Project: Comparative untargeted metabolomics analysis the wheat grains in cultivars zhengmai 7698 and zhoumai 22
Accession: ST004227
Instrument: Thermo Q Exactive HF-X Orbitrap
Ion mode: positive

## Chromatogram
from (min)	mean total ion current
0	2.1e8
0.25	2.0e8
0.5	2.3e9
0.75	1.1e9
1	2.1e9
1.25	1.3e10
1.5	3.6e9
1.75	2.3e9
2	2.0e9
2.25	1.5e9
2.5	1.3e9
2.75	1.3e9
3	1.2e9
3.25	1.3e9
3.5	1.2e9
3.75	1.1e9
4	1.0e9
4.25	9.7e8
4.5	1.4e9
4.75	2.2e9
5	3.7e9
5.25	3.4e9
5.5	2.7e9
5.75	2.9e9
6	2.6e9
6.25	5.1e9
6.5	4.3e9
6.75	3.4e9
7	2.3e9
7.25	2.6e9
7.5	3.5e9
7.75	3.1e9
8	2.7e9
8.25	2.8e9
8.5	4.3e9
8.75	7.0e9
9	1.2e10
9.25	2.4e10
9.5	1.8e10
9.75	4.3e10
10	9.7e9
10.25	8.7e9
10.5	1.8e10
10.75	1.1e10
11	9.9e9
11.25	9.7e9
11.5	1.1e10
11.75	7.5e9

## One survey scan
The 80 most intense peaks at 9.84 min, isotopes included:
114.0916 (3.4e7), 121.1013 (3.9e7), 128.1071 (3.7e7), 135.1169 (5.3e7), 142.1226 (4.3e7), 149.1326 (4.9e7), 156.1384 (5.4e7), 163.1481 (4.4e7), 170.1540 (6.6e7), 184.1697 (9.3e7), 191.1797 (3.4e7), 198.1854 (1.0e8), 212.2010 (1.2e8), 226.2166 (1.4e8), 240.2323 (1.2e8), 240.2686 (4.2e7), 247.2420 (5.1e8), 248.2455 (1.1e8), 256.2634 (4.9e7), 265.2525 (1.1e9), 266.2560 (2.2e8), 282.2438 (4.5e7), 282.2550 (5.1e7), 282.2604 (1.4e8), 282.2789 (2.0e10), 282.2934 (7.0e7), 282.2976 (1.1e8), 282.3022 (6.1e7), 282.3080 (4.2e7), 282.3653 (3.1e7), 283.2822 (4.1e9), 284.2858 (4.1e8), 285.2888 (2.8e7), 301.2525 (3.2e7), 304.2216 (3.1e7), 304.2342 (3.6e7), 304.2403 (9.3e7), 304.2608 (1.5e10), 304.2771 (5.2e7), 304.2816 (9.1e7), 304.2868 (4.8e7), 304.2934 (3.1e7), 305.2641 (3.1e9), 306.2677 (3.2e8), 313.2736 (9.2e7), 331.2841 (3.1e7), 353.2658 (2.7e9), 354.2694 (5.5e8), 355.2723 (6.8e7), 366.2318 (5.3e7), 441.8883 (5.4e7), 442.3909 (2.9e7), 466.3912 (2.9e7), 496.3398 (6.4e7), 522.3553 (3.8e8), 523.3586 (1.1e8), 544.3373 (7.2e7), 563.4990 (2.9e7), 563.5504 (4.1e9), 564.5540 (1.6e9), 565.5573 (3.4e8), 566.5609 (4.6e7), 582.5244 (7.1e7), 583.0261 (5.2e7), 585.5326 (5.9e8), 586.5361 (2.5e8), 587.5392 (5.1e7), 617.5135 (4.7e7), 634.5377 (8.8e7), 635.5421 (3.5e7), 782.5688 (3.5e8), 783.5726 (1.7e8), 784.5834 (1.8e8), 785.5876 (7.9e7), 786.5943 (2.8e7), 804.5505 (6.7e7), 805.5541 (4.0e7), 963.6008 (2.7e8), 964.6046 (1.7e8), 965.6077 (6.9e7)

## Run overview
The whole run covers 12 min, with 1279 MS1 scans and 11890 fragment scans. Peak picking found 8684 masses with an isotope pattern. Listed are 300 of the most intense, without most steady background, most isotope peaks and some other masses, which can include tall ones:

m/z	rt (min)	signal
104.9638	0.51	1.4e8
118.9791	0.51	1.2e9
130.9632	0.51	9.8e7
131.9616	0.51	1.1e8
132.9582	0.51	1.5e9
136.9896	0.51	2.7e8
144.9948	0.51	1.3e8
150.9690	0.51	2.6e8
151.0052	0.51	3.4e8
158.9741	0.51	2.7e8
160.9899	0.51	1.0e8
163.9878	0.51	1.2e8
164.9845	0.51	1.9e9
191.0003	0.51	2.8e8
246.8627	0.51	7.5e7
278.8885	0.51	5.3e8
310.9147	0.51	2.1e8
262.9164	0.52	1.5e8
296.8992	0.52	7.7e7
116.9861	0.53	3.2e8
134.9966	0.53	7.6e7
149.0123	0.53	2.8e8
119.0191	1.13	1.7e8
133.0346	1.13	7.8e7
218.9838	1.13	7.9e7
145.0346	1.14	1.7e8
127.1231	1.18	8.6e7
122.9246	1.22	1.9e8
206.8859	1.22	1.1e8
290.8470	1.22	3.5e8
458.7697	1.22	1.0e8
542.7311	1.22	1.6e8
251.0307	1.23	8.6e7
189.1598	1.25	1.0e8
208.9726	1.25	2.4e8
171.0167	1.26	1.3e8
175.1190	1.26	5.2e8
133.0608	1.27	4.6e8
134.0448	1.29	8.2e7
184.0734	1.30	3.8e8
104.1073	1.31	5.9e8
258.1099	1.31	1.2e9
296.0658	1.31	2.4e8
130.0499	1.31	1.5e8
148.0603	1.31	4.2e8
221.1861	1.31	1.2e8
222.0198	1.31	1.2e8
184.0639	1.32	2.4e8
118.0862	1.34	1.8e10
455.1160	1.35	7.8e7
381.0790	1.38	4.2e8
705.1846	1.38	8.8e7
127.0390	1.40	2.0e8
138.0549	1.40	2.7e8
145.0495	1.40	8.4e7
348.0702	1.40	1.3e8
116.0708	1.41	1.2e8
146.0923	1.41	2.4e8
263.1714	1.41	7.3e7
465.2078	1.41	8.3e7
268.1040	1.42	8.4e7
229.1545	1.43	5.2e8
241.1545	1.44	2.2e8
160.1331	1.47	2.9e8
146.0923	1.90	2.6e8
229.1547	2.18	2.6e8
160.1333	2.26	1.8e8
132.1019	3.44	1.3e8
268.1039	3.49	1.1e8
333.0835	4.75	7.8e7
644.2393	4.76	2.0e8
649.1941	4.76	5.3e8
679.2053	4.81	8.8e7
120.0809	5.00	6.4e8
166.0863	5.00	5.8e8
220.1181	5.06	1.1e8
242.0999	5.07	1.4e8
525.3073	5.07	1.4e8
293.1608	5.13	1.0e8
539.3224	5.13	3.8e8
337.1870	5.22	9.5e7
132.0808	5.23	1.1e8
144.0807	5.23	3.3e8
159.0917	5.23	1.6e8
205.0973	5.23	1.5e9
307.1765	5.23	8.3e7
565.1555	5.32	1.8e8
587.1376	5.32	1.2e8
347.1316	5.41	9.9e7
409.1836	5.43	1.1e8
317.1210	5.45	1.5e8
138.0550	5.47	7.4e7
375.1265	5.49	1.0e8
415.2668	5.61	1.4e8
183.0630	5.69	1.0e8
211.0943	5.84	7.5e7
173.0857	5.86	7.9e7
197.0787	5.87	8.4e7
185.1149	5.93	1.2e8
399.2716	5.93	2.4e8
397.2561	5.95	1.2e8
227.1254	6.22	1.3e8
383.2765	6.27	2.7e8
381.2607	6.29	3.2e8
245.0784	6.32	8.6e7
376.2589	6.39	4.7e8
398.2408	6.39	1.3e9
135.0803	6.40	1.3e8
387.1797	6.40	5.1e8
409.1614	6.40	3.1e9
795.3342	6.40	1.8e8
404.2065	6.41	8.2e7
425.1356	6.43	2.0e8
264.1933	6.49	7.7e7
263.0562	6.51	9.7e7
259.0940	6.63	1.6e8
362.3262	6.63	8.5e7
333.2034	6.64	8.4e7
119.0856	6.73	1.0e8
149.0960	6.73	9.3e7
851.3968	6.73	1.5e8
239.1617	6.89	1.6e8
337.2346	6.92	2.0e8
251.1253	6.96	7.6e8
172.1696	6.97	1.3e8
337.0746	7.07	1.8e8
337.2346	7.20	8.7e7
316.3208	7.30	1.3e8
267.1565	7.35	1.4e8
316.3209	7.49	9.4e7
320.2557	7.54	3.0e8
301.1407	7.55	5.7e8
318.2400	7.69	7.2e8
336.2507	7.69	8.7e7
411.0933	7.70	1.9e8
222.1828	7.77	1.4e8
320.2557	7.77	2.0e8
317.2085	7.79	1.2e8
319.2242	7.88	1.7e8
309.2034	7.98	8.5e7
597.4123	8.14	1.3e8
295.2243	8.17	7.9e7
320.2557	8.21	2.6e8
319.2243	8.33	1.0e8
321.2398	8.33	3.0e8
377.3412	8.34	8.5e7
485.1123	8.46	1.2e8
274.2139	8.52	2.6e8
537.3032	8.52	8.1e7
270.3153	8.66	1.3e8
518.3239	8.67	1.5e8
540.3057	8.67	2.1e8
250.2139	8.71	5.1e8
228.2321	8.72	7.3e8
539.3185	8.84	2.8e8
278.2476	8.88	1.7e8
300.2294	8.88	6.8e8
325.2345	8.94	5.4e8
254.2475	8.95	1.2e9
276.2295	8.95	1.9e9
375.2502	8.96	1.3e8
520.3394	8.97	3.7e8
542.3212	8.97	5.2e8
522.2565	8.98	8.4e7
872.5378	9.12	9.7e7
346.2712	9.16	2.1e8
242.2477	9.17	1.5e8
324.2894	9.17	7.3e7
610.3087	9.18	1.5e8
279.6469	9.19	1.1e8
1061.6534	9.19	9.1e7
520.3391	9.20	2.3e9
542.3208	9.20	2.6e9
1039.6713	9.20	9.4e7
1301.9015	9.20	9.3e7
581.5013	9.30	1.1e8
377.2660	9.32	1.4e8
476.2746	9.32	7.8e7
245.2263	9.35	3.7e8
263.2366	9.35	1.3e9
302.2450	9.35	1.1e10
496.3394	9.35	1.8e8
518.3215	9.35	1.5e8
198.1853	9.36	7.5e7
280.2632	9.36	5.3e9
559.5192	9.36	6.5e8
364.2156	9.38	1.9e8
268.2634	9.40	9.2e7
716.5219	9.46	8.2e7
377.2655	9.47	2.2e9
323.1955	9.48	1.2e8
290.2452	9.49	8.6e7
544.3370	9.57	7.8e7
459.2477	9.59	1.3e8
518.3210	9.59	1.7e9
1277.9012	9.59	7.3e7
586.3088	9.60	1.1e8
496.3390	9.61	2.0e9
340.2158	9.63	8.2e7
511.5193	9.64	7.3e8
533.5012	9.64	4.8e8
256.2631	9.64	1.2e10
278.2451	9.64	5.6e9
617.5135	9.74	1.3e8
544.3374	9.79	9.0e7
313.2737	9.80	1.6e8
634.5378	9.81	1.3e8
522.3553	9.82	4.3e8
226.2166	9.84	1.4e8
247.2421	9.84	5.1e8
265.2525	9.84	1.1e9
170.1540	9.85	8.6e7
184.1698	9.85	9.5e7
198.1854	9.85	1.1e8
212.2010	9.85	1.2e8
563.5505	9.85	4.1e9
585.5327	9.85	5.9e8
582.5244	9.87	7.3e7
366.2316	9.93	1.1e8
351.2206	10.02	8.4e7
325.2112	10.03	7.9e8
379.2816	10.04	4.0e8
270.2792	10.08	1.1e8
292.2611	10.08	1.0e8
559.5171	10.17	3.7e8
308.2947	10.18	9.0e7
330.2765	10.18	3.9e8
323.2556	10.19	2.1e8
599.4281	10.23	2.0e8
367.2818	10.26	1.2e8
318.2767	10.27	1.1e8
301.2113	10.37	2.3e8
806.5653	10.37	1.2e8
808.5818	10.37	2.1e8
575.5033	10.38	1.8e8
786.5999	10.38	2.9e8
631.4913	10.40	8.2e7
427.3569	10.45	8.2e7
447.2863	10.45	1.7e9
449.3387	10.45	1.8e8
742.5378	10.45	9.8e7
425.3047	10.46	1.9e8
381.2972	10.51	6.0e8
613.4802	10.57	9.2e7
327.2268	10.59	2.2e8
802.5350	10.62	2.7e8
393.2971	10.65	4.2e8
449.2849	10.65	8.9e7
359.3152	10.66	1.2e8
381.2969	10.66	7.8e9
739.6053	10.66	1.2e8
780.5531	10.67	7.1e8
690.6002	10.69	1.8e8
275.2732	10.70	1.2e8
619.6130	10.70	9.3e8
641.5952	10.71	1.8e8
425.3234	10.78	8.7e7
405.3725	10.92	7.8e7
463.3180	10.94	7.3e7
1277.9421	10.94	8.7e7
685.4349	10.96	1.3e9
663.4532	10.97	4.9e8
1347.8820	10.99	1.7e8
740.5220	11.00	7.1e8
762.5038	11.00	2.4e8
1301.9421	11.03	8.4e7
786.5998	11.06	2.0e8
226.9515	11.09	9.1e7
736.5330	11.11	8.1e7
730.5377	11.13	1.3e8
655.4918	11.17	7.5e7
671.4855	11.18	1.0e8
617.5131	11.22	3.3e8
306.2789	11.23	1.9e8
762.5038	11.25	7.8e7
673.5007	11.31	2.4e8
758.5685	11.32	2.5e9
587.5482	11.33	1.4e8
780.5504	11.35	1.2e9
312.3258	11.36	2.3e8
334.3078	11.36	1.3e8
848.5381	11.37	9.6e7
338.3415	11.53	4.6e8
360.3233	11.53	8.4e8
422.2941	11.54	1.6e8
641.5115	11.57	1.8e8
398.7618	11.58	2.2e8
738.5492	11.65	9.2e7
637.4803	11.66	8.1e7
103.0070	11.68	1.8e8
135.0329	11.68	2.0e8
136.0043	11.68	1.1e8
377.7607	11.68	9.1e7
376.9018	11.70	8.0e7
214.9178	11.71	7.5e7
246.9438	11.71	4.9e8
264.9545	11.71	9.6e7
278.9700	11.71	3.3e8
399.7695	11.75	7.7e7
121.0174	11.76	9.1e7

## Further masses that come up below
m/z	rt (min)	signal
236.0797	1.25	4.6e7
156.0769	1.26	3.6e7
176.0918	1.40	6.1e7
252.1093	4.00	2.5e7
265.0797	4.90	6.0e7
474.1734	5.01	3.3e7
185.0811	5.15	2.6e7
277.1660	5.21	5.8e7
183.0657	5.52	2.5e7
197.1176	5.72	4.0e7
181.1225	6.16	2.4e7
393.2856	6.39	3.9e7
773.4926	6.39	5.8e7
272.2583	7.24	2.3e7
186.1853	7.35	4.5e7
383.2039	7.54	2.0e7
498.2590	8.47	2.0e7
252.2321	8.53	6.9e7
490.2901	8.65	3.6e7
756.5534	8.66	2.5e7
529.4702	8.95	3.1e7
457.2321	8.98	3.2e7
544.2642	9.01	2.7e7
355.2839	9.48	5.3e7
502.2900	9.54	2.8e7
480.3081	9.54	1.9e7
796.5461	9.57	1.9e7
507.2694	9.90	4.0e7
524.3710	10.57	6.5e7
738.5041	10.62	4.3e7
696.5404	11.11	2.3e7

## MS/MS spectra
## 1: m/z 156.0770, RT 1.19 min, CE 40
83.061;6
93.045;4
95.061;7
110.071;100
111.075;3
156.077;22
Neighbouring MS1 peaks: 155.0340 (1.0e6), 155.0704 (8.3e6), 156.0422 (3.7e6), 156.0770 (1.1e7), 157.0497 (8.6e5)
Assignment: histidine, C6H9N3O2, [M+H]+, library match (level 2). SMILES NC(Cc1cnc[nH]1)C(=O)O.
Peak formulas, by exact mass: m/z 83.061 C4H7N2+ from *Cc1cnc[nH]1; m/z 93.045 C5H5N2+ loss of CH5NO2; m/z 95.061 C5H7N2+ loss of CH3NO2; m/z 110.071 C5H8N3+ histidine immonium; m/z 156.077 C6H10N3O2+ precursor

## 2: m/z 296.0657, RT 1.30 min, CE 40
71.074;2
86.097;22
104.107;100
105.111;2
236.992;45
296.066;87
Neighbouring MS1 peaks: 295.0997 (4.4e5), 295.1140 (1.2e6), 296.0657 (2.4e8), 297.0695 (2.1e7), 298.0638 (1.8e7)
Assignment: Best structure, with high confidence: Glycero-3-phosphocholine, C[N+](C)(C)CCOP(=O)([O-])OCC(O)CO (C8H20NO6P, [M+K]+). Estimated probability 0.95. Likely class: Glycerophospholipids.
Peak formulas, by exact mass: m/z 86.097 C5H12N+; m/z 104.107 C5H14NO+ choline; m/z 236.992 C5H11KO6P+ from *CCOP(=O)([O-])OCC(O)CO; m/z 296.066 C8H20KNO6P+ precursor
Ranked candidates for C8H20NO6P [M+K]+: 0.95 Glycero-3-phosphocholine, C[N+](C)(C)CCOP(=O)([O-])OCC(O)CO; 0.05 other

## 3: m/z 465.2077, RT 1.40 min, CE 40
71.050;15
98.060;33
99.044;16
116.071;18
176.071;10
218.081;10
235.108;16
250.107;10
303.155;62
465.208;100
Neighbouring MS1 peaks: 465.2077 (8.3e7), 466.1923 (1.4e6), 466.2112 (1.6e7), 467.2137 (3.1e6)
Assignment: [M+H]+ of C19H32N2O11; a weak lead is COC1=C(NC(CCC(N)=O)COC2OC(CO)C(O)C(O)C2O)CC(O)(CO)CC1=O or something close to it. Estimated probability 0.52.
Peak formulas, by exact mass: m/z 71.050 C4H7O+; m/z 98.060 C5H8NO+; m/z 99.044 C5H7O2+; m/z 116.071 C5H10NO2+; m/z 176.071 C10H10NO2+; m/z 218.081 C12H12NO3+; m/z 235.108 C12H15N2O3+; m/z 250.107 C13H16NO4+; m/z 303.155 C13H23N2O6+; m/z 465.208 C19H33N2O11+ precursor
Ranked candidates for C19H32N2O11 [M+H]+: 0.26 COC1=C(NC(CCC(N)=O)COC2OC(CO)C(O)C(O)C2O)CC(O)(CO)CC1=O; 0.13 COC1=C(NC(CCC(N)=O)COC2C(CO)OC(O)C(O)C2O)CC(O)(CO)CC1=O; 0.61 other

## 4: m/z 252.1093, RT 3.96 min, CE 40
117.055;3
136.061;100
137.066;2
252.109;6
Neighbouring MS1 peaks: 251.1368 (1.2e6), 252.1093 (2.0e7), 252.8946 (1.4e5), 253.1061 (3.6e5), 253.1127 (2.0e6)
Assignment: [M+H]+ of C10H13N5O3; best candidate, uncertain: Deoxyadenosine, Nc1ncnc2c1ncn2C1CC(O)C(CO)O1. Estimated probability 0.56.
Peak formulas, by exact mass: m/z 136.061 C5H6N5+; m/z 252.109 C10H14N5O3+ precursor
Ranked candidates for C10H13N5O3 [M+H]+: 0.56 Deoxyadenosine, Nc1ncnc2c1ncn2C1CC(O)C(CO)O1; 0.05 5'-deoxyadenosine, CC1OC(n2cnc3c(N)ncnc32)C(O)C1O; 0.39 other

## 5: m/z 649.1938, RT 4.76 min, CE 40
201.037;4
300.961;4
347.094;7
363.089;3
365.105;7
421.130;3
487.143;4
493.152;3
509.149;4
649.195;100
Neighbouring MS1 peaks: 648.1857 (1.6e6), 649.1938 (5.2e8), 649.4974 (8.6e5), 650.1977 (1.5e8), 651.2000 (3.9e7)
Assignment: [M+Na]+ of C25H38O18; a weak lead is COc1cc(OC2OC(COC3OC(COC4OC(CO)C(O)C(O)C4O)C(O)C(O)C3O)C(O)C(O)C2O)ccc1O or something close to it. Estimated probability 0.52.
Peak formulas, by exact mass: m/z 201.037 C6H10NaO6+; m/z 347.094 C12H20NaO10+; m/z 363.089 C12H20NaO11+; m/z 365.105 C12H22NaO11+; m/z 487.143 C19H28NaO13+; m/z 509.149 C18H30NaO15+; m/z 649.195 C25H38NaO18+ precursor

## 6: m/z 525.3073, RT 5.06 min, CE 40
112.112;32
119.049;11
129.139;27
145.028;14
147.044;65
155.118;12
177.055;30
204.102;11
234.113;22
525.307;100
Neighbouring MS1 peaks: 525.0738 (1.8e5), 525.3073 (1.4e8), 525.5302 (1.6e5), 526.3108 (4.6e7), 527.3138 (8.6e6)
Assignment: [M+H]+ of C29H40N4O5; a weak lead is COc1cc(C=CC(=O)N(CCCNCCCCNCCCN)C(=O)C=Cc2ccc(O)cc2)ccc1O or something close to it. Estimated probability 0.52.
Peak formulas, by exact mass: m/z 112.112 C7H14N+; m/z 119.049 C8H7O+; m/z 129.139 C7H17N2+; m/z 145.028 C9H5O2+; m/z 147.044 C9H7O2+; m/z 155.118 C8H15N2O+; m/z 177.055 C10H9O3+; m/z 204.102 C12H14NO2+; m/z 234.113 C13H16NO3+; m/z 525.307 C29H41N4O5+ precursor
Ranked candidates for C29H40N4O5 [M+H]+: 0.35 COc1cc(C=CC(=O)N(CCCNCCCCNCCCN)C(=O)C=Cc2ccc(O)cc2)ccc1O; 0.65 other

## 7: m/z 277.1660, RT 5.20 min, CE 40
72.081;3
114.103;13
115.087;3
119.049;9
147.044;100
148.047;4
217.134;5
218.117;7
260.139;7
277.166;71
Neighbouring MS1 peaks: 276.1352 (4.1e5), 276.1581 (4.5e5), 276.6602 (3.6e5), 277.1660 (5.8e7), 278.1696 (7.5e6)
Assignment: Putatively Coumaroyl agmatine (C14H20N4O2, [M+H]+): NC(N)=NCCCCNC(=O)C=Cc1ccc(O)cc1. (Phenylpropanoids and polyketides / Cinnamic acids and derivatives).
Peak formulas, by exact mass: m/z 72.081 C4H10N+; m/z 114.103 C5H12N3+ from *CCCCN=C(N)N; m/z 115.087 C5H11N2O+; m/z 119.049 C8H7O+ from *C=Cc1ccc(O)cc1; m/z 147.044 C9H7O2+ coumaroyl acylium; m/z 217.134 C13H17N2O+ loss of CH4N2O; m/z 218.117 C13H16NO2+ from *CCCCNC(=O)C=Cc1ccc(O)cc1; m/z 260.139 C14H18N3O2+ loss of NH3; m/z 277.166 C14H21N4O2+ precursor

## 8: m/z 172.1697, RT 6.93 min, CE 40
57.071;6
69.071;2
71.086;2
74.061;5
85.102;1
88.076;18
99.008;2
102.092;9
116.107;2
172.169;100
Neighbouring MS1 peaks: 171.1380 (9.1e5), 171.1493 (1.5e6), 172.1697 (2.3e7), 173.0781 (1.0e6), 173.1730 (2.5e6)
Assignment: Likely Decanamide, CCCCCCCCCC(N)=O (C10H21NO, [M+H]+). Estimated probability 0.74. Likely class: Fatty Acyls.
Peak formulas, by exact mass: m/z 57.071 C4H9+ from *CCCC; m/z 69.071 C5H9+; m/z 71.086 C5H11+ from *CCCCC; m/z 74.061 C3H8NO+ loss of C7H14; m/z 85.102 C6H13+ from *CCCCCC; m/z 88.076 C4H10NO+ from *CCCC(N)=O; m/z 102.092 C5H12NO+ from *CCCCC(N)=O; m/z 116.107 C6H14NO+ from *CCCCCC(N)=O; m/z 172.169 C10H22NO+ precursor
Ranked candidates for C10H21NO [M+H]+: 0.74 Decanamide, CCCCCCCCCC(N)=O; 0.26 other

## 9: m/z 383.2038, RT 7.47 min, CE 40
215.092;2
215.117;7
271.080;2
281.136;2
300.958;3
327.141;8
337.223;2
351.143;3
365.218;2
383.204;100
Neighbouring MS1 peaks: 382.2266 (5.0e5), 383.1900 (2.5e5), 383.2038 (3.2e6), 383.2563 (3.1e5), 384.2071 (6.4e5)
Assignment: [M+Na]+ of C18H32O7; best candidate, uncertain: Tributyl citrate, CCCCOC(=O)CC(O)(CC(=O)OCCCC)C(=O)OCCCC.

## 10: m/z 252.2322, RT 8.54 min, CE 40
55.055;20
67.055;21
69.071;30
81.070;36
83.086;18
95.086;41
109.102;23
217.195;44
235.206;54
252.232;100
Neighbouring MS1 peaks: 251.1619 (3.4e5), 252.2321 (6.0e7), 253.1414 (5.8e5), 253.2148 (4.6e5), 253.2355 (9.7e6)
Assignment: A weak lead: FA 16:2 amide, C16H29NO, [M+H]+. Estimated probability 0.54.
Peak formulas, by exact mass: m/z 55.055 C4H7+; m/z 67.055 C5H7+; m/z 69.071 C5H9+; m/z 81.070 C6H9+; m/z 83.086 C6H11+; m/z 95.086 C7H11+; m/z 109.102 C8H13+; m/z 217.195 C16H25+ loss of H2O + NH3; m/z 235.206 C16H27O+ loss of NH3; m/z 252.232 C16H30NO+ precursor

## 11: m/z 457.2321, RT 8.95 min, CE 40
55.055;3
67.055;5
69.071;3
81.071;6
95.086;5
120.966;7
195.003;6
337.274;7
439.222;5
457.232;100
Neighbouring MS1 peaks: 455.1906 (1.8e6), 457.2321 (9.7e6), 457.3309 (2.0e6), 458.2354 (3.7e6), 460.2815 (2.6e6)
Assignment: [M+Na]+ of LPA 18:2, C21H39O7P. Estimated probability 0.92.
Peak formulas, by exact mass: m/z 55.055 C4H7+; m/z 67.055 C5H7+; m/z 69.071 C5H9+; m/z 81.071 C6H9+; m/z 95.086 C7H11+; m/z 195.003 C3H9NaO6P+; m/z 337.274 C19H38NaO3+; m/z 439.222 C21H37NaO6P+ loss of H2O; m/z 457.232 C21H39NaO7P+ precursor

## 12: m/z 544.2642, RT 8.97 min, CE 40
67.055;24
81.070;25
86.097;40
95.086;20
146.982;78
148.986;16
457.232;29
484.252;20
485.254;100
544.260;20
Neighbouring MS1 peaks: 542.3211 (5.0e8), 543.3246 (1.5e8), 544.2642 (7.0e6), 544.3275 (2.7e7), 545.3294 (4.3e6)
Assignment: A weak lead: LPS 18:2, C24H44NO9P, [M+Na]+. Estimated probability 0.67. The spectrum may be mixed.
Peak formulas, by exact mass: m/z 67.055 C5H7+; m/z 81.070 C6H9+; m/z 86.097 C5H12N+; m/z 95.086 C7H11+; m/z 146.982 C2H5NaO4P+; m/z 457.232 C21H39NaO7P+ loss of C3H5NO2; m/z 544.260 C24H44NNaO9P+ precursor

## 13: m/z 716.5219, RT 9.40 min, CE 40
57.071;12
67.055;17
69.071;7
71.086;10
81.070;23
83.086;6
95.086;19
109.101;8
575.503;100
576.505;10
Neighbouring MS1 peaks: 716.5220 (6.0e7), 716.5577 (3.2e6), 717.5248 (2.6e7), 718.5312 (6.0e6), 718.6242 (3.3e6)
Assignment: PE 34:2, C39H74NO8P, [M+H]+; phosphatidylethanolamine by its class-specific fragments.
Peak formulas, by exact mass: m/z 57.071 C4H9+; m/z 67.055 C5H7+; m/z 69.071 C5H9+; m/z 71.086 C5H11+; m/z 81.070 C6H9+; m/z 83.086 C6H11+; m/z 95.086 C7H11+; m/z 109.101 C8H13+; m/z 575.503 C37H67O4+

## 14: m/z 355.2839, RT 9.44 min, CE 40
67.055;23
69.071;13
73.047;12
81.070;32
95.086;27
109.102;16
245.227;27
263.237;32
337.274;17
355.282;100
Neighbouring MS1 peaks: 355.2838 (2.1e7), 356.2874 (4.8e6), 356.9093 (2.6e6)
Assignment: Tentative: MG 18:2 (C21H38O4, [M+H]+).
Peak formulas, by exact mass: m/z 81.070 C6H9+; m/z 95.086 C7H11+; m/z 109.102 C8H13+; m/z 245.227 C18H29+; m/z 263.237 C18H31O+ loss of C3H8O3; m/z 337.274 C21H37O3+ loss of H2O; m/z 355.282 C21H39O4+ precursor

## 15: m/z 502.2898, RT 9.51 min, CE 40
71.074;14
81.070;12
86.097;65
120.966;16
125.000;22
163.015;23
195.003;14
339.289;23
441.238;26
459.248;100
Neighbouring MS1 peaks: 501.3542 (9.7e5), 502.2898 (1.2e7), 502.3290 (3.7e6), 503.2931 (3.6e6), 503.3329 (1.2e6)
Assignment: Likely the lipid LPC 15:1 (C23H46NO7P, [M+Na]+). Estimated probability 0.77.
Peak formulas, by exact mass: m/z 81.070 C6H9+; m/z 86.097 C5H12N+; m/z 195.003 C3H9NaO6P+; m/z 441.238 C21H39NaO6P+ loss of C2H7NO; m/z 459.248 C21H41NaO7P+ loss of C2H5N

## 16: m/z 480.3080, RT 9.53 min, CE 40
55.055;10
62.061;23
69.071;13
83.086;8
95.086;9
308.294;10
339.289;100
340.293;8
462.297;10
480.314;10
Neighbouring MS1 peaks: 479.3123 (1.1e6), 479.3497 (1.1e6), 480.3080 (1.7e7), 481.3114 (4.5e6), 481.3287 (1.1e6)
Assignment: Appears at about the same time as scan 15, and the two masses fit one molecule, C23H46NO7P, as [M+Na]+ there and [M+H]+ here. [M+H]+ of LPE 18:1, C23H46NO7P (rule-based lipid annotation).
Peak formulas, by exact mass: m/z 55.055 C4H7+; m/z 62.061 C2H8NO+; m/z 69.071 C5H9+; m/z 83.086 C6H11+; m/z 95.086 C7H11+; m/z 339.289 C21H39O3+; m/z 480.314 C23H47NO7P+ precursor

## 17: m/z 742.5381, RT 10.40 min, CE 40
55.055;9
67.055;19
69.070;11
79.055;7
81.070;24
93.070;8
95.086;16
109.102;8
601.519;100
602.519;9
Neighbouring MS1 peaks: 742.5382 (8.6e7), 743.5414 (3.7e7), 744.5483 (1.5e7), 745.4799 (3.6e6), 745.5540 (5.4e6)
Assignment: [M+H]+ of PE 36:3, C41H76NO8P (rule-based lipid annotation).
Peak formulas, by exact mass: m/z 55.055 C4H7+; m/z 67.055 C5H7+; m/z 69.070 C5H9+; m/z 79.055 C6H7+; m/z 81.070 C6H9+; m/z 93.070 C7H9+; m/z 95.086 C7H11+; m/z 109.102 C8H13+; m/z 601.519 C39H69O4+

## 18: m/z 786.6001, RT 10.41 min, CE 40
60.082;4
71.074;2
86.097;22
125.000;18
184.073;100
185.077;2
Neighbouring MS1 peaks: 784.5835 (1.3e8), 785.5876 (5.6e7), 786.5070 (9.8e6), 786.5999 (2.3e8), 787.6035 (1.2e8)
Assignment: PC 36:2, C44H84NO8P, [M+H]+; phosphatidylcholine by its class-specific fragments.
Peak formulas, by exact mass: m/z 60.082 C3H10N+; m/z 86.097 C5H12N+; m/z 125.000 C2H6O4P+; m/z 184.073 C5H15NO4P+

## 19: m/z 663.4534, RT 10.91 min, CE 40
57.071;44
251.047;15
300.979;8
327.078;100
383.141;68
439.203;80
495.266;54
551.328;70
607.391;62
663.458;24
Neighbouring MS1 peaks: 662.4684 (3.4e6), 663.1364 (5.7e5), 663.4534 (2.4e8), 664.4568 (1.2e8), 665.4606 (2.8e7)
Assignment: Formula C42H63O4P, ion [M+H]+. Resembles Tris(2,4-di-tert-butylphenyl)phosphate (CC(C)(C)c1ccc(OP(=O)(Oc2ccc(C(C)(C)C)cc2C(C)(C)C)Oc2ccc(C(C)(C)C)cc2C(C)(C)C)c(C(C)(C)C)c1) but not peak for peak; possibly an isomer. Belongs to Organic acids and derivatives > Organic phosphoric acids and derivatives.
Peak formulas, by exact mass: m/z 327.078 C18H16O4P+; m/z 383.141 C22H24O4P+; m/z 439.203 C26H32O4P+; m/z 495.266 C30H40O4P+; m/z 551.328 C34H48O4P+; m/z 607.391 C38H56O4P+ loss of C4H8; m/z 663.458 C42H64O4P+ precursor

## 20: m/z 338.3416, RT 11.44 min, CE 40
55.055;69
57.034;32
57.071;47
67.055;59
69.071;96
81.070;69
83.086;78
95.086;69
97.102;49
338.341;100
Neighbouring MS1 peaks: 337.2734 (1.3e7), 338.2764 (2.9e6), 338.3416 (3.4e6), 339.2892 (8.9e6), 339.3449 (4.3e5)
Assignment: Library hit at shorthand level: FA 22:1 amide | C22H43NO | [M+H]+.
Peak formulas, by exact mass: m/z 55.055 C4H7+; m/z 57.034 C3H5O+; m/z 57.071 C4H9+; m/z 67.055 C5H7+; m/z 69.071 C5H9+; m/z 81.070 C6H9+; m/z 83.086 C6H11+; m/z 95.086 C7H11+; m/z 97.102 C7H13+; m/z 338.341 C22H44NO+ precursor

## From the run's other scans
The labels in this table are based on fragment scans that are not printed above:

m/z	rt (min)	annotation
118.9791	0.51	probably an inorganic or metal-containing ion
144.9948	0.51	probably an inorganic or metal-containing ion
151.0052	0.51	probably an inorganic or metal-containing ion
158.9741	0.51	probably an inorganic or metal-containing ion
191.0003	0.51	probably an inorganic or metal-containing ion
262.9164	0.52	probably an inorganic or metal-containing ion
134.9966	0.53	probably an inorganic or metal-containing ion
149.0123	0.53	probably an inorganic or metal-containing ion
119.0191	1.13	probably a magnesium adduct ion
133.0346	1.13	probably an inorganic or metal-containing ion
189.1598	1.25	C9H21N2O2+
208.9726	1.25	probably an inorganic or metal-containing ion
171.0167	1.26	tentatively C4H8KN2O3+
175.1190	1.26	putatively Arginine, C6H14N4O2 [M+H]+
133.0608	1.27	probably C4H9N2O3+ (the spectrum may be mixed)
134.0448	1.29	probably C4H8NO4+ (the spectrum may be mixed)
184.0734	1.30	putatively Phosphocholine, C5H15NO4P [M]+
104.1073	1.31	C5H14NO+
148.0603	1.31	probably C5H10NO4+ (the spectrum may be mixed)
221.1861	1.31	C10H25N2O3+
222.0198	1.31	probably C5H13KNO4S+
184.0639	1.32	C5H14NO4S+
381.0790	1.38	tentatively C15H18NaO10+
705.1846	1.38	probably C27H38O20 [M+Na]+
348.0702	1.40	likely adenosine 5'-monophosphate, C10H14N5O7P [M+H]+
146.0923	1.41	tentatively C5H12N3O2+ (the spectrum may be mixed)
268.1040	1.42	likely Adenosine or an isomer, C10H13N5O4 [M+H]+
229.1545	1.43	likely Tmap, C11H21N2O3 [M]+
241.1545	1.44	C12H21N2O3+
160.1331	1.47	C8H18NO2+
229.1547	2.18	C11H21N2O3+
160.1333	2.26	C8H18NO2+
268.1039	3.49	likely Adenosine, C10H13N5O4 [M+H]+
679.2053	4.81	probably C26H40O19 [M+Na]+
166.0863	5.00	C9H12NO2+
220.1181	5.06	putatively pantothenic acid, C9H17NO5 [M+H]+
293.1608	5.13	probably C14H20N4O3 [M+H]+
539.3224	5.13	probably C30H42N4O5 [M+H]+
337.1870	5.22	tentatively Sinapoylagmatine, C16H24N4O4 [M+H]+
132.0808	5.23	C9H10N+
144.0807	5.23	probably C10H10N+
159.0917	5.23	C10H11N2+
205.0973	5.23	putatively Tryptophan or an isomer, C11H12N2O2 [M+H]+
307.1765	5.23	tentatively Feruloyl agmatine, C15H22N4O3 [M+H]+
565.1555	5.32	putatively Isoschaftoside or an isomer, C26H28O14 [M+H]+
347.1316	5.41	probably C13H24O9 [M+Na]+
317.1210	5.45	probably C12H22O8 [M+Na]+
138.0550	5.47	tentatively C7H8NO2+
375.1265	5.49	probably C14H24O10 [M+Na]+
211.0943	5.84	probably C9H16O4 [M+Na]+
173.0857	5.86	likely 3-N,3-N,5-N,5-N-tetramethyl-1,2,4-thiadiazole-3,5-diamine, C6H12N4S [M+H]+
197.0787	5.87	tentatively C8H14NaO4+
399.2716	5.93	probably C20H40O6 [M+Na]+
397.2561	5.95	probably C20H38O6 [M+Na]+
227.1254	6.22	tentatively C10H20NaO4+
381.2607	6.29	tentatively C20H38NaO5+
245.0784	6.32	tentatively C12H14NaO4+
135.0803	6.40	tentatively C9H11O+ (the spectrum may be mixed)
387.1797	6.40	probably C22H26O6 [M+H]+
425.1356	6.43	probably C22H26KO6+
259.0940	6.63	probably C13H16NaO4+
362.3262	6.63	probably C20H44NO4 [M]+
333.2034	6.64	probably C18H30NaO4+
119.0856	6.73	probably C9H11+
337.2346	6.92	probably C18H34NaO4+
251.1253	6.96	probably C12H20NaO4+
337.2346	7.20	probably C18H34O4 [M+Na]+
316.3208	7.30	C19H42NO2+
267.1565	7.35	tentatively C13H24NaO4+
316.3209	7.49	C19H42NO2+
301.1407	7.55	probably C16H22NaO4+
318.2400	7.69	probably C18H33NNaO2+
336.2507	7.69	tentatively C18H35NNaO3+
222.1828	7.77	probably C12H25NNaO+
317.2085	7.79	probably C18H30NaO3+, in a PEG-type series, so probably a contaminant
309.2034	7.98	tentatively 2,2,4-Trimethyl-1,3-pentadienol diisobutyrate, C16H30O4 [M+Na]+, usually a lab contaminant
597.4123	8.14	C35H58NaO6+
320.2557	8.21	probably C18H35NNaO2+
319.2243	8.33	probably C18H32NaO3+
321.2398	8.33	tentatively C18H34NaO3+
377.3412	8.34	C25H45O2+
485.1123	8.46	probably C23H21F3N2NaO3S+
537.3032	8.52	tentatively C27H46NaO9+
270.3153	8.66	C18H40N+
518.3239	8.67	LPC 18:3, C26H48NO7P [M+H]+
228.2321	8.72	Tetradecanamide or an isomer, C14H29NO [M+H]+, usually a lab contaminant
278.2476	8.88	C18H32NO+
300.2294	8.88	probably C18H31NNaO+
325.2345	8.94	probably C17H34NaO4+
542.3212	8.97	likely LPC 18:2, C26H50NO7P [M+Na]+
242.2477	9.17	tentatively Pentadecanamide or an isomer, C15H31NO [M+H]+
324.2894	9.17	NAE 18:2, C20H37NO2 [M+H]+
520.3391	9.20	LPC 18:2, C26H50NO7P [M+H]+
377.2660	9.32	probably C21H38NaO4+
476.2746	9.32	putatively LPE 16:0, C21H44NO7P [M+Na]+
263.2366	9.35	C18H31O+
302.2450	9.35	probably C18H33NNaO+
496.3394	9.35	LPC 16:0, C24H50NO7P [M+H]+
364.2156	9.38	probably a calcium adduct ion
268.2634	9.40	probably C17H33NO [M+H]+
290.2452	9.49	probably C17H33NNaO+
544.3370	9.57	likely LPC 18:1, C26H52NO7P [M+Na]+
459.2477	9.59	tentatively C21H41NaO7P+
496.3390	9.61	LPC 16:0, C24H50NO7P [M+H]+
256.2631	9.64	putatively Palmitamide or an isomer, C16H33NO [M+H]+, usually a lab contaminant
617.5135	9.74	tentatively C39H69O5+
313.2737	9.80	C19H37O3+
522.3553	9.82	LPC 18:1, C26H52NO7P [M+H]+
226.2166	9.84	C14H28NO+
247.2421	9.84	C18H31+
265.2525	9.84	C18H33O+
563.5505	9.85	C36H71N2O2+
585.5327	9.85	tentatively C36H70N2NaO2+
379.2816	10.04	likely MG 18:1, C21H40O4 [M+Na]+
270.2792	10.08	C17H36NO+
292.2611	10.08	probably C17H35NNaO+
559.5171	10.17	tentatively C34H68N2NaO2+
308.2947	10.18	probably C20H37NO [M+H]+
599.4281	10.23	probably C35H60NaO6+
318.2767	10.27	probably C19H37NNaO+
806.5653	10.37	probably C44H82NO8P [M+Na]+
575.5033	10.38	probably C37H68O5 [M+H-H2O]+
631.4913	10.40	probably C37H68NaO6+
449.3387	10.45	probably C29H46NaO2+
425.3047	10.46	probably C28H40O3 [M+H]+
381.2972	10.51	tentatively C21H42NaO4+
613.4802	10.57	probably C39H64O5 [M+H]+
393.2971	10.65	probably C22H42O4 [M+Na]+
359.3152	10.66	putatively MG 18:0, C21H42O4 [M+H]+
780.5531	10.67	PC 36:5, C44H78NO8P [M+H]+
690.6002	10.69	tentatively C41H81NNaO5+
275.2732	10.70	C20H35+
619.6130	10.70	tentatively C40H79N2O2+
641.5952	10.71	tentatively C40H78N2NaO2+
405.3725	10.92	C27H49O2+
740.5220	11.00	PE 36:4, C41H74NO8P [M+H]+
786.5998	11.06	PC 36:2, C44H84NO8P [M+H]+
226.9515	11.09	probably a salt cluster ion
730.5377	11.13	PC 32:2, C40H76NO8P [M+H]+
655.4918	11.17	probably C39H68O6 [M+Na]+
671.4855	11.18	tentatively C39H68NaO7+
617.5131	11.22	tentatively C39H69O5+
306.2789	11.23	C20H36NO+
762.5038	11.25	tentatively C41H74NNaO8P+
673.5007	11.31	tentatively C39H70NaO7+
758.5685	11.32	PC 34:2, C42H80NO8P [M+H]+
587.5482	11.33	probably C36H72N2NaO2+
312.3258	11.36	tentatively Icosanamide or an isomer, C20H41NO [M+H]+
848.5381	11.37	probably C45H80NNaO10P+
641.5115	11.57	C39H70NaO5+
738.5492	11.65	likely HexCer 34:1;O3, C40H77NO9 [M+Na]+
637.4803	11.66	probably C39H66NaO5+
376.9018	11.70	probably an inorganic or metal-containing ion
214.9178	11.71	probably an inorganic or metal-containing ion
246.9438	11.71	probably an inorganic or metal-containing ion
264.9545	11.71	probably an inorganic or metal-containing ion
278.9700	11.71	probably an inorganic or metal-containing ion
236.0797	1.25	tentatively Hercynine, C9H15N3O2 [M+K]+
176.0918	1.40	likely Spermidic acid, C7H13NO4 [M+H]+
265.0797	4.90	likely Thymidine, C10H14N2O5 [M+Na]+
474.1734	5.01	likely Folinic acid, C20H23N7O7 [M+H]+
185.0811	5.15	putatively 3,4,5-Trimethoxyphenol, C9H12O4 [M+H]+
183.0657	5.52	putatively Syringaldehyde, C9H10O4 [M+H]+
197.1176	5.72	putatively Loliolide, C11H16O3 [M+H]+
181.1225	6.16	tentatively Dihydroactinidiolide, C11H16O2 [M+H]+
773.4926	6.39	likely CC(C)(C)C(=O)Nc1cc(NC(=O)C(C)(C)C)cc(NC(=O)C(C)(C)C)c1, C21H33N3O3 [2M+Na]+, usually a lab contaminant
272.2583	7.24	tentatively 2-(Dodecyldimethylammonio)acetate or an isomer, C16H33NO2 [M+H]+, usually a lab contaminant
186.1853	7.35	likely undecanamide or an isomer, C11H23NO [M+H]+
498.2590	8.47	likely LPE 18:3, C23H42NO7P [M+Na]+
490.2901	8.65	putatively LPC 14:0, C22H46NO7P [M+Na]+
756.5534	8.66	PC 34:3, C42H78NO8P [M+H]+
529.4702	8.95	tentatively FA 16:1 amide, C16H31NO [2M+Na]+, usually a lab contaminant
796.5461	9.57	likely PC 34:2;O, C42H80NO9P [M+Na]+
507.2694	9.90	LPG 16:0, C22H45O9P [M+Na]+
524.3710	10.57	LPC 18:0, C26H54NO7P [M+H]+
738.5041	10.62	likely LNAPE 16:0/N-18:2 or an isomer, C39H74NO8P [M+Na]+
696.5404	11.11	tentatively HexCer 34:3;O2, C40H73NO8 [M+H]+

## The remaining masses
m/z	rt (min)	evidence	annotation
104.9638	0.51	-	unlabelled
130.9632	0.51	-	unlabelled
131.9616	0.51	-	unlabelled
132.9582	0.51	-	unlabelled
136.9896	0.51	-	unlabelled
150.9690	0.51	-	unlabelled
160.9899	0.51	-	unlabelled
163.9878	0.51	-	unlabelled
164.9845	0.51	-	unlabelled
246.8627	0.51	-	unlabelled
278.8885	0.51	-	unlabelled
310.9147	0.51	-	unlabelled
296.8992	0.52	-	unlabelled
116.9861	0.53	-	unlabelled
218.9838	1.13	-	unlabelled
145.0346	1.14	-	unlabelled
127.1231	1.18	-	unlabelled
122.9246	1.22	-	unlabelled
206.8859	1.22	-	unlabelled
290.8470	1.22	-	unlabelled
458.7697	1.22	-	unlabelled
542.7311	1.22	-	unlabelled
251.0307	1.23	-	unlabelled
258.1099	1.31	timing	probably [M+H]+ of the molecule that gives 296.0658 (Glycero-3-phosphocholine)
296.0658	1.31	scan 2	Glycero-3-phosphocholine, C8H20NO6P [M+K]+
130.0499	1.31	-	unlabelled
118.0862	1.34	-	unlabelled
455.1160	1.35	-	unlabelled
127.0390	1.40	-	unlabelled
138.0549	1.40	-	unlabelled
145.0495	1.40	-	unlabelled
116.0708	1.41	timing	probably an in-source fragment of the molecule that gives 465.2078 (C19H32N2O11)
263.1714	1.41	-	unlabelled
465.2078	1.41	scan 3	tentatively COC1=C(NC(CCC(N)=O)COC2OC(CO)C(O)C(O)C2O)CC(O)(CO)CC1=O or an isomer, C19H32N2O11 [M+H]+
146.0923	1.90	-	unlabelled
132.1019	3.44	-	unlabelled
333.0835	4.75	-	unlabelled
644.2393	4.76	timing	probably [M+NH4]+ of the molecule that gives 649.1941 (C25H38O18)
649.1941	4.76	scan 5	tentatively COc1cc(OC2OC(COC3OC(COC4OC(CO)C(O)C(O)C4O)C(O)C(O)C3O)C(O)C(O)C2O)ccc1O or an isomer, C25H38O18 [M+Na]+
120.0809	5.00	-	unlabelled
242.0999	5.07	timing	probably [M+Na]+ of the molecule that gives 220.1181 (putatively pantothenic acid)
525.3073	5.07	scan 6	tentatively COc1cc(C=CC(=O)N(CCCNCCCCNCCCN)C(=O)C=Cc2ccc(O)cc2)ccc1O or an isomer, C29H40N4O5 [M+H]+
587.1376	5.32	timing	probably [M+Na]+ of the molecule that gives 565.1555 (putatively Isoschaftoside or an isomer)
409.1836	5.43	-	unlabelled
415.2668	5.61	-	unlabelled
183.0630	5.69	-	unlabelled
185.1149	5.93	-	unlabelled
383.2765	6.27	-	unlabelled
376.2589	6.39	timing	probably [M+H]+ of the molecule that gives 773.4926 (C21H33N3O3), usually a lab contaminant
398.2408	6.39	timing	probably [M+Na]+ of the molecule that gives 773.4926 (C21H33N3O3), usually a lab contaminant
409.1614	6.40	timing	probably [M+Na]+ of the molecule that gives 387.1797 (C22H26O6)
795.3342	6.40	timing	probably [2M+Na]+ of the molecule that gives 387.1797 (C22H26O6)
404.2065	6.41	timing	probably [M+NH4]+ of the molecule that gives 387.1797 (C22H26O6)
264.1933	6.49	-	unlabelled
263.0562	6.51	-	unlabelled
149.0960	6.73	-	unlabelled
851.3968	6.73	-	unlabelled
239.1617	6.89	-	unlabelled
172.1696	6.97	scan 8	likely Decanamide, C10H21NO [M+H]+
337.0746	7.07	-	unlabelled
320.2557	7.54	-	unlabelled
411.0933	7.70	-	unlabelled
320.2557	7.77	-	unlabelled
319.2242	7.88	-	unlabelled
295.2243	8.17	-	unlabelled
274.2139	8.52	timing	probably [M+Na]+ of the molecule that gives 252.2321 (tentatively FA 16:2 amide)
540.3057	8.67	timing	probably [M+Na]+ of the molecule that gives 518.3239 (LPC 18:3)
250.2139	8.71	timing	probably [M+Na]+ of the molecule that gives 228.2321 (Tetradecanamide or an isomer), usually a lab contaminant
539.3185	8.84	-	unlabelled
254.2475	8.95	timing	probably [M+H]+ of the molecule that gives 529.4702 (tentatively FA 16:1 amide), usually a lab contaminant
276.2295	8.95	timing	probably [M+Na]+ of the molecule that gives 529.4702 (tentatively FA 16:1 amide), usually a lab contaminant
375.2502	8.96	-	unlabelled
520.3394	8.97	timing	probably [M+H]+ of the molecule that gives 542.3212 (likely LPC 18:2)
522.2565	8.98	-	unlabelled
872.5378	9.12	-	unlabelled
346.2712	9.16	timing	probably [M+Na]+ of the molecule that gives 324.2894 (NAE 18:2)
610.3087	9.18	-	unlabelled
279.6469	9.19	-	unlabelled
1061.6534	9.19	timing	probably [2M+Na]+ of the molecule that gives 520.3391 (LPC 18:2)
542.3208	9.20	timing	probably [M+Na]+ of the molecule that gives 520.3391 (LPC 18:2)
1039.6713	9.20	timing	probably [2M+H]+ of the molecule that gives 520.3391 (LPC 18:2)
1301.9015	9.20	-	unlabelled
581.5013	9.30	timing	probably [2M+Na]+ of the molecule that gives 302.2450 (C18H33NO)
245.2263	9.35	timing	probably [M+H-H2O]+ of the molecule that gives 263.2366 (C18H30O)
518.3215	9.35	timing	probably [M+Na]+ of the molecule that gives 496.3394 (LPC 16:0)
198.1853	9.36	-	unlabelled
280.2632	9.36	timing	probably [M+H]+ of the molecule that gives 302.2450 (C18H33NO)
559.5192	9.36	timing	probably [2M+H]+ of the molecule that gives 302.2450 (C18H33NO)
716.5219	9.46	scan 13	PE 34:2, C39H74NO8P [M+H]+
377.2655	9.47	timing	probably [M+Na]+ of the molecule that gives 355.2839 (tentatively MG 18:2 or an isomer)
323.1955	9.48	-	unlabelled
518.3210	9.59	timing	probably [M+Na]+ of the molecule that gives 496.3390 (LPC 16:0)
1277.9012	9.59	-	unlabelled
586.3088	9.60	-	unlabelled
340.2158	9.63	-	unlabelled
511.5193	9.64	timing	probably [2M+H]+ of the molecule that gives 256.2631 (putatively Palmitamide or an isomer), usually a lab contaminant
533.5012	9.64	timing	probably [2M+Na]+ of the molecule that gives 256.2631 (putatively Palmitamide or an isomer), usually a lab contaminant
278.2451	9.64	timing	probably [M+Na]+ of the molecule that gives 256.2631 (putatively Palmitamide or an isomer), usually a lab contaminant
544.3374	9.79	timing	probably [M+Na]+ of the molecule that gives 522.3553 (LPC 18:1)
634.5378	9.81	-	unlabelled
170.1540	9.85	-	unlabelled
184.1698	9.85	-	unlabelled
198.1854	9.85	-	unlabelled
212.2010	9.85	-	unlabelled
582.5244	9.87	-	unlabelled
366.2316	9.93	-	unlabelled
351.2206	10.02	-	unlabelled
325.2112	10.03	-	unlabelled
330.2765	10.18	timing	probably [M+Na]+ of the molecule that gives 308.2947 (C20H37NO)
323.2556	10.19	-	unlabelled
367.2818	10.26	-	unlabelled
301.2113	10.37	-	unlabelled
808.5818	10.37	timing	probably [M+Na]+ of the molecule that gives 786.5999 (PC 36:2)
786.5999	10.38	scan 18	PC 36:2, C44H84NO8P [M+H]+
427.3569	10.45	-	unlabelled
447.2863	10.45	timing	probably [M+Na]+ of the molecule that gives 425.3047 (C28H40O3)
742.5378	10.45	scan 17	PE 36:3, C41H76NO8P [M+H]+
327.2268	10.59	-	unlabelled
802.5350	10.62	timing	probably [M+Na]+ of the molecule that gives 780.5531 (PC 36:5)
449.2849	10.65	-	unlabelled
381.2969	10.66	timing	probably [M+Na]+ of the molecule that gives 359.3152 (putatively MG 18:0)
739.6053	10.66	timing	probably [2M+Na]+ of the molecule that gives 359.3152 (putatively MG 18:0)
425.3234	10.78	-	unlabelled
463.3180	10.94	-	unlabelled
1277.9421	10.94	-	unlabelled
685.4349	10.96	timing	probably [M+Na]+ of the molecule that gives 663.4532 (tentatively Tris(2,4-di-tert-butylphenyl)phosphate or an isomer), usually a lab contaminant
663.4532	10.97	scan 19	tentatively Tris(2,4-di-tert-butylphenyl)phosphate or an isomer, C42H63O4P [M+H]+, usually a lab contaminant
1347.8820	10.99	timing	probably [2M+Na]+ of the molecule that gives 663.4532 (tentatively Tris(2,4-di-tert-butylphenyl)phosphate or an isomer), usually a lab contaminant
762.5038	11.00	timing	probably [M+Na]+ of the molecule that gives 740.5220 (PE 36:4)
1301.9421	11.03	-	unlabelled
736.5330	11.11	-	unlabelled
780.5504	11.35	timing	probably [M+Na]+ of the molecule that gives 758.5685 (PC 34:2)
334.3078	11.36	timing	probably [M+Na]+ of the molecule that gives 312.3258 (tentatively Icosanamide or an isomer)
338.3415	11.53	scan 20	putatively FA 22:1 amide, C22H43NO [M+H]+, usually a lab contaminant
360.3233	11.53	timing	probably [M+Na]+ of the molecule that gives 338.3415 (putatively FA 22:1 amide), usually a lab contaminant
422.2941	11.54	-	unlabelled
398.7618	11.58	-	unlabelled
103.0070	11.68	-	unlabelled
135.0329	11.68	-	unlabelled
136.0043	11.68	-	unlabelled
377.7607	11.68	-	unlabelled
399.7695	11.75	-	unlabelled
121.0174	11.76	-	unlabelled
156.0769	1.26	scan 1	putatively histidine, C6H9N3O2 [M+H]+
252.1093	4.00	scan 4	tentatively Deoxyadenosine, C10H13N5O3 [M+H]+
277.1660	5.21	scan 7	putatively Coumaroyl agmatine, C14H20N4O2 [M+H]+
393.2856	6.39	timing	probably [M+NH4]+ of the molecule that gives 773.4926 (C21H33N3O3), usually a lab contaminant
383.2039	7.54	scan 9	tentatively Tributyl citrate, C18H32O7 [M+Na]+, usually a lab contaminant
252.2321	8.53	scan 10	tentatively FA 16:2 amide, C16H29NO [M+H]+
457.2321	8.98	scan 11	LPA 18:2, C21H39O7P [M+Na]+
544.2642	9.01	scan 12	tentatively LPS 18:2, C24H44NO9P [M+Na]+ (the spectrum may be mixed)
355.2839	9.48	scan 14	tentatively MG 18:2 or an isomer, C21H38O4 [M+H]+
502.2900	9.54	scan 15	likely LPC 15:1, C23H46NO7P [M+Na]+
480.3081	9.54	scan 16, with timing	probably [M+H]+ of the molecule that gives 502.2900 (likely LPC 15:1)

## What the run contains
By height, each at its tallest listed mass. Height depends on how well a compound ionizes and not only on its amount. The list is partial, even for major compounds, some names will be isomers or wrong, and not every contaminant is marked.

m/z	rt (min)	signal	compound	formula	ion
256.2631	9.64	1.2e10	putatively Palmitamide or an isomer, usually a lab contaminant	C16H33NO	[M+H]+
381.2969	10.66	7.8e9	putatively MG 18:0	C21H42O4	probably [M+Na]+
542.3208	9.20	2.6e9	LPC 18:2	C26H50NO7P	probably [M+Na]+
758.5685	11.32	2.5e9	PC 34:2	C42H80NO8P	[M+H]+
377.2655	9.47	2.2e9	tentatively MG 18:2 or an isomer	C21H38O4	probably [M+Na]+
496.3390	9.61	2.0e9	LPC 16:0	C24H50NO7P	[M+H]+
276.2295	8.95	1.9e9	tentatively FA 16:1 amide, usually a lab contaminant	C16H31NO	probably [M+Na]+
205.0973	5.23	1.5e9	putatively Tryptophan or an isomer	C11H12N2O2	[M+H]+
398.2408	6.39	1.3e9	likely CC(C)(C)C(=O)Nc1cc(NC(=O)C(C)(C)C)cc(NC(=O)C(C)(C)C)c1, usually a lab contaminant	C21H33N3O3	probably [M+Na]+
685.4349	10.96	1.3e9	tentatively Tris(2,4-di-tert-butylphenyl)phosphate or an isomer, usually a lab contaminant	C42H63O4P	probably [M+Na]+
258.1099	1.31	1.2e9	Glycero-3-phosphocholine	C8H20NO6P	probably [M+H]+
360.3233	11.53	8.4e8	putatively FA 22:1 amide, usually a lab contaminant	C22H43NO	probably [M+Na]+
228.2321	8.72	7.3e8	Tetradecanamide or an isomer, usually a lab contaminant	C14H29NO	[M+H]+
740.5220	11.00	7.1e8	PE 36:4	C41H74NO8P	[M+H]+
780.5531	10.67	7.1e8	PC 36:5	C44H78NO8P	[M+H]+
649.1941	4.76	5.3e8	tentatively COc1cc(OC2OC(COC3OC(COC4OC(CO)C(O)C(O)C4O)C(O)C(O)C3O)C(O)C(O)C2O)ccc1O or an isomer	C25H38O18	[M+Na]+
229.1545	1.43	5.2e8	likely Tmap	C11H21N2O3	[M]+
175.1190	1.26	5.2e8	putatively Arginine	C6H14N4O2	[M+H]+
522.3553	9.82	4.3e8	LPC 18:1	C26H52NO7P	[M+H]+
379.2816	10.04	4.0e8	likely MG 18:1	C21H40O4	[M+Na]+
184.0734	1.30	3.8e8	putatively Phosphocholine	C5H15NO4P	[M]+
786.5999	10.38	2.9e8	PC 36:2	C44H84NO8P	[M+H]+
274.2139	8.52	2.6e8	tentatively FA 16:2 amide	C16H29NO	probably [M+Na]+
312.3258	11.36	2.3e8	tentatively Icosanamide or an isomer	C20H41NO	[M+H]+
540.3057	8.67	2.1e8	LPC 18:3	C26H48NO7P	probably [M+Na]+
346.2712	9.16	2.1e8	NAE 18:2	C20H37NO2	probably [M+Na]+
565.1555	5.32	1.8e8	putatively Isoschaftoside or an isomer	C26H28O14	[M+H]+
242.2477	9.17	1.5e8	tentatively Pentadecanamide or an isomer	C15H31NO	[M+H]+
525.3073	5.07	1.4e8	tentatively COc1cc(C=CC(=O)N(CCCNCCCCNCCCN)C(=O)C=Cc2ccc(O)cc2)ccc1O or an isomer	C29H40N4O5	[M+H]+
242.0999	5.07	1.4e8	putatively pantothenic acid	C9H17NO5	probably [M+Na]+
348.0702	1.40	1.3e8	likely adenosine 5'-monophosphate	C10H14N5O7P	[M+H]+
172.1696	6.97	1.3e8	likely Decanamide	C10H21NO	[M+H]+
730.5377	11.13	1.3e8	PC 32:2	C40H76NO8P	[M+H]+
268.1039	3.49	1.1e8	likely Adenosine	C10H13N5O4	[M+H]+
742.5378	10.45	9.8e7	PE 36:3	C41H76NO8P	[M+H]+
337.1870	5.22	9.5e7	tentatively Sinapoylagmatine	C16H24N4O4	[M+H]+
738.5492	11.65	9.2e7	likely HexCer 34:1;O3	C40H77NO9	[M+Na]+
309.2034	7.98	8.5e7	tentatively 2,2,4-Trimethyl-1,3-pentadienol diisobutyrate, usually a lab contaminant	C16H30O4	[M+Na]+
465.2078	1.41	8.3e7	tentatively COC1=C(NC(CCC(N)=O)COC2OC(CO)C(O)C(O)C2O)CC(O)(CO)CC1=O or an isomer	C19H32N2O11	[M+H]+
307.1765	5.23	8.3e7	tentatively Feruloyl agmatine	C15H22N4O3	[M+H]+
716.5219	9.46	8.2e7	PE 34:2	C39H74NO8P	[M+H]+
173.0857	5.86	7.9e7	likely 3-N,3-N,5-N,5-N-tetramethyl-1,2,4-thiadiazole-3,5-diamine	C6H12N4S	[M+H]+
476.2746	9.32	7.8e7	putatively LPE 16:0	C21H44NO7P	[M+Na]+
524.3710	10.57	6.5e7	LPC 18:0	C26H54NO7P	[M+H]+
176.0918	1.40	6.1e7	likely Spermidic acid	C7H13NO4	[M+H]+
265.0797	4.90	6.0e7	likely Thymidine	C10H14N2O5	[M+Na]+
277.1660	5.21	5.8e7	putatively Coumaroyl agmatine	C14H20N4O2	[M+H]+
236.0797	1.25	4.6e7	tentatively Hercynine	C9H15N3O2	[M+K]+
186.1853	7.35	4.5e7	likely undecanamide or an isomer	C11H23NO	[M+H]+
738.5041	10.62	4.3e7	likely LNAPE 16:0/N-18:2 or an isomer	C39H74NO8P	[M+Na]+
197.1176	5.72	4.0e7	putatively Loliolide	C11H16O3	[M+H]+
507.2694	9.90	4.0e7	LPG 16:0	C22H45O9P	[M+Na]+
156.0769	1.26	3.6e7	putatively histidine	C6H9N3O2	[M+H]+
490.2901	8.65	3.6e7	putatively LPC 14:0	C22H46NO7P	[M+Na]+
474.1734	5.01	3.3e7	likely Folinic acid	C20H23N7O7	[M+H]+
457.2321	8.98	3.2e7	LPA 18:2	C21H39O7P	[M+Na]+
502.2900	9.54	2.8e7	likely LPC 15:1	C23H46NO7P	[M+Na]+
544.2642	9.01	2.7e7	tentatively LPS 18:2 (the spectrum may be mixed)	C24H44NO9P	[M+Na]+
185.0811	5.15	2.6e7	putatively 3,4,5-Trimethoxyphenol	C9H12O4	[M+H]+
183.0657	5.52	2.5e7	putatively Syringaldehyde	C9H10O4	[M+H]+
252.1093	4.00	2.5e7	tentatively Deoxyadenosine	C10H13N5O3	[M+H]+
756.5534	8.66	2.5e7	PC 34:3	C42H78NO8P	[M+H]+
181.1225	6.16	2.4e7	tentatively Dihydroactinidiolide	C11H16O2	[M+H]+
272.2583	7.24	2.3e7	tentatively 2-(Dodecyldimethylammonio)acetate or an isomer, usually a lab contaminant	C16H33NO2	[M+H]+
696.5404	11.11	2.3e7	tentatively HexCer 34:3;O2	C40H73NO8	[M+H]+
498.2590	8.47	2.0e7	likely LPE 18:3	C23H42NO7P	[M+Na]+
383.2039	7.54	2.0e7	tentatively Tributyl citrate, usually a lab contaminant	C18H32O7	[M+Na]+
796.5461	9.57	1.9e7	likely PC 34:2;O	C42H80NO9P	[M+Na]+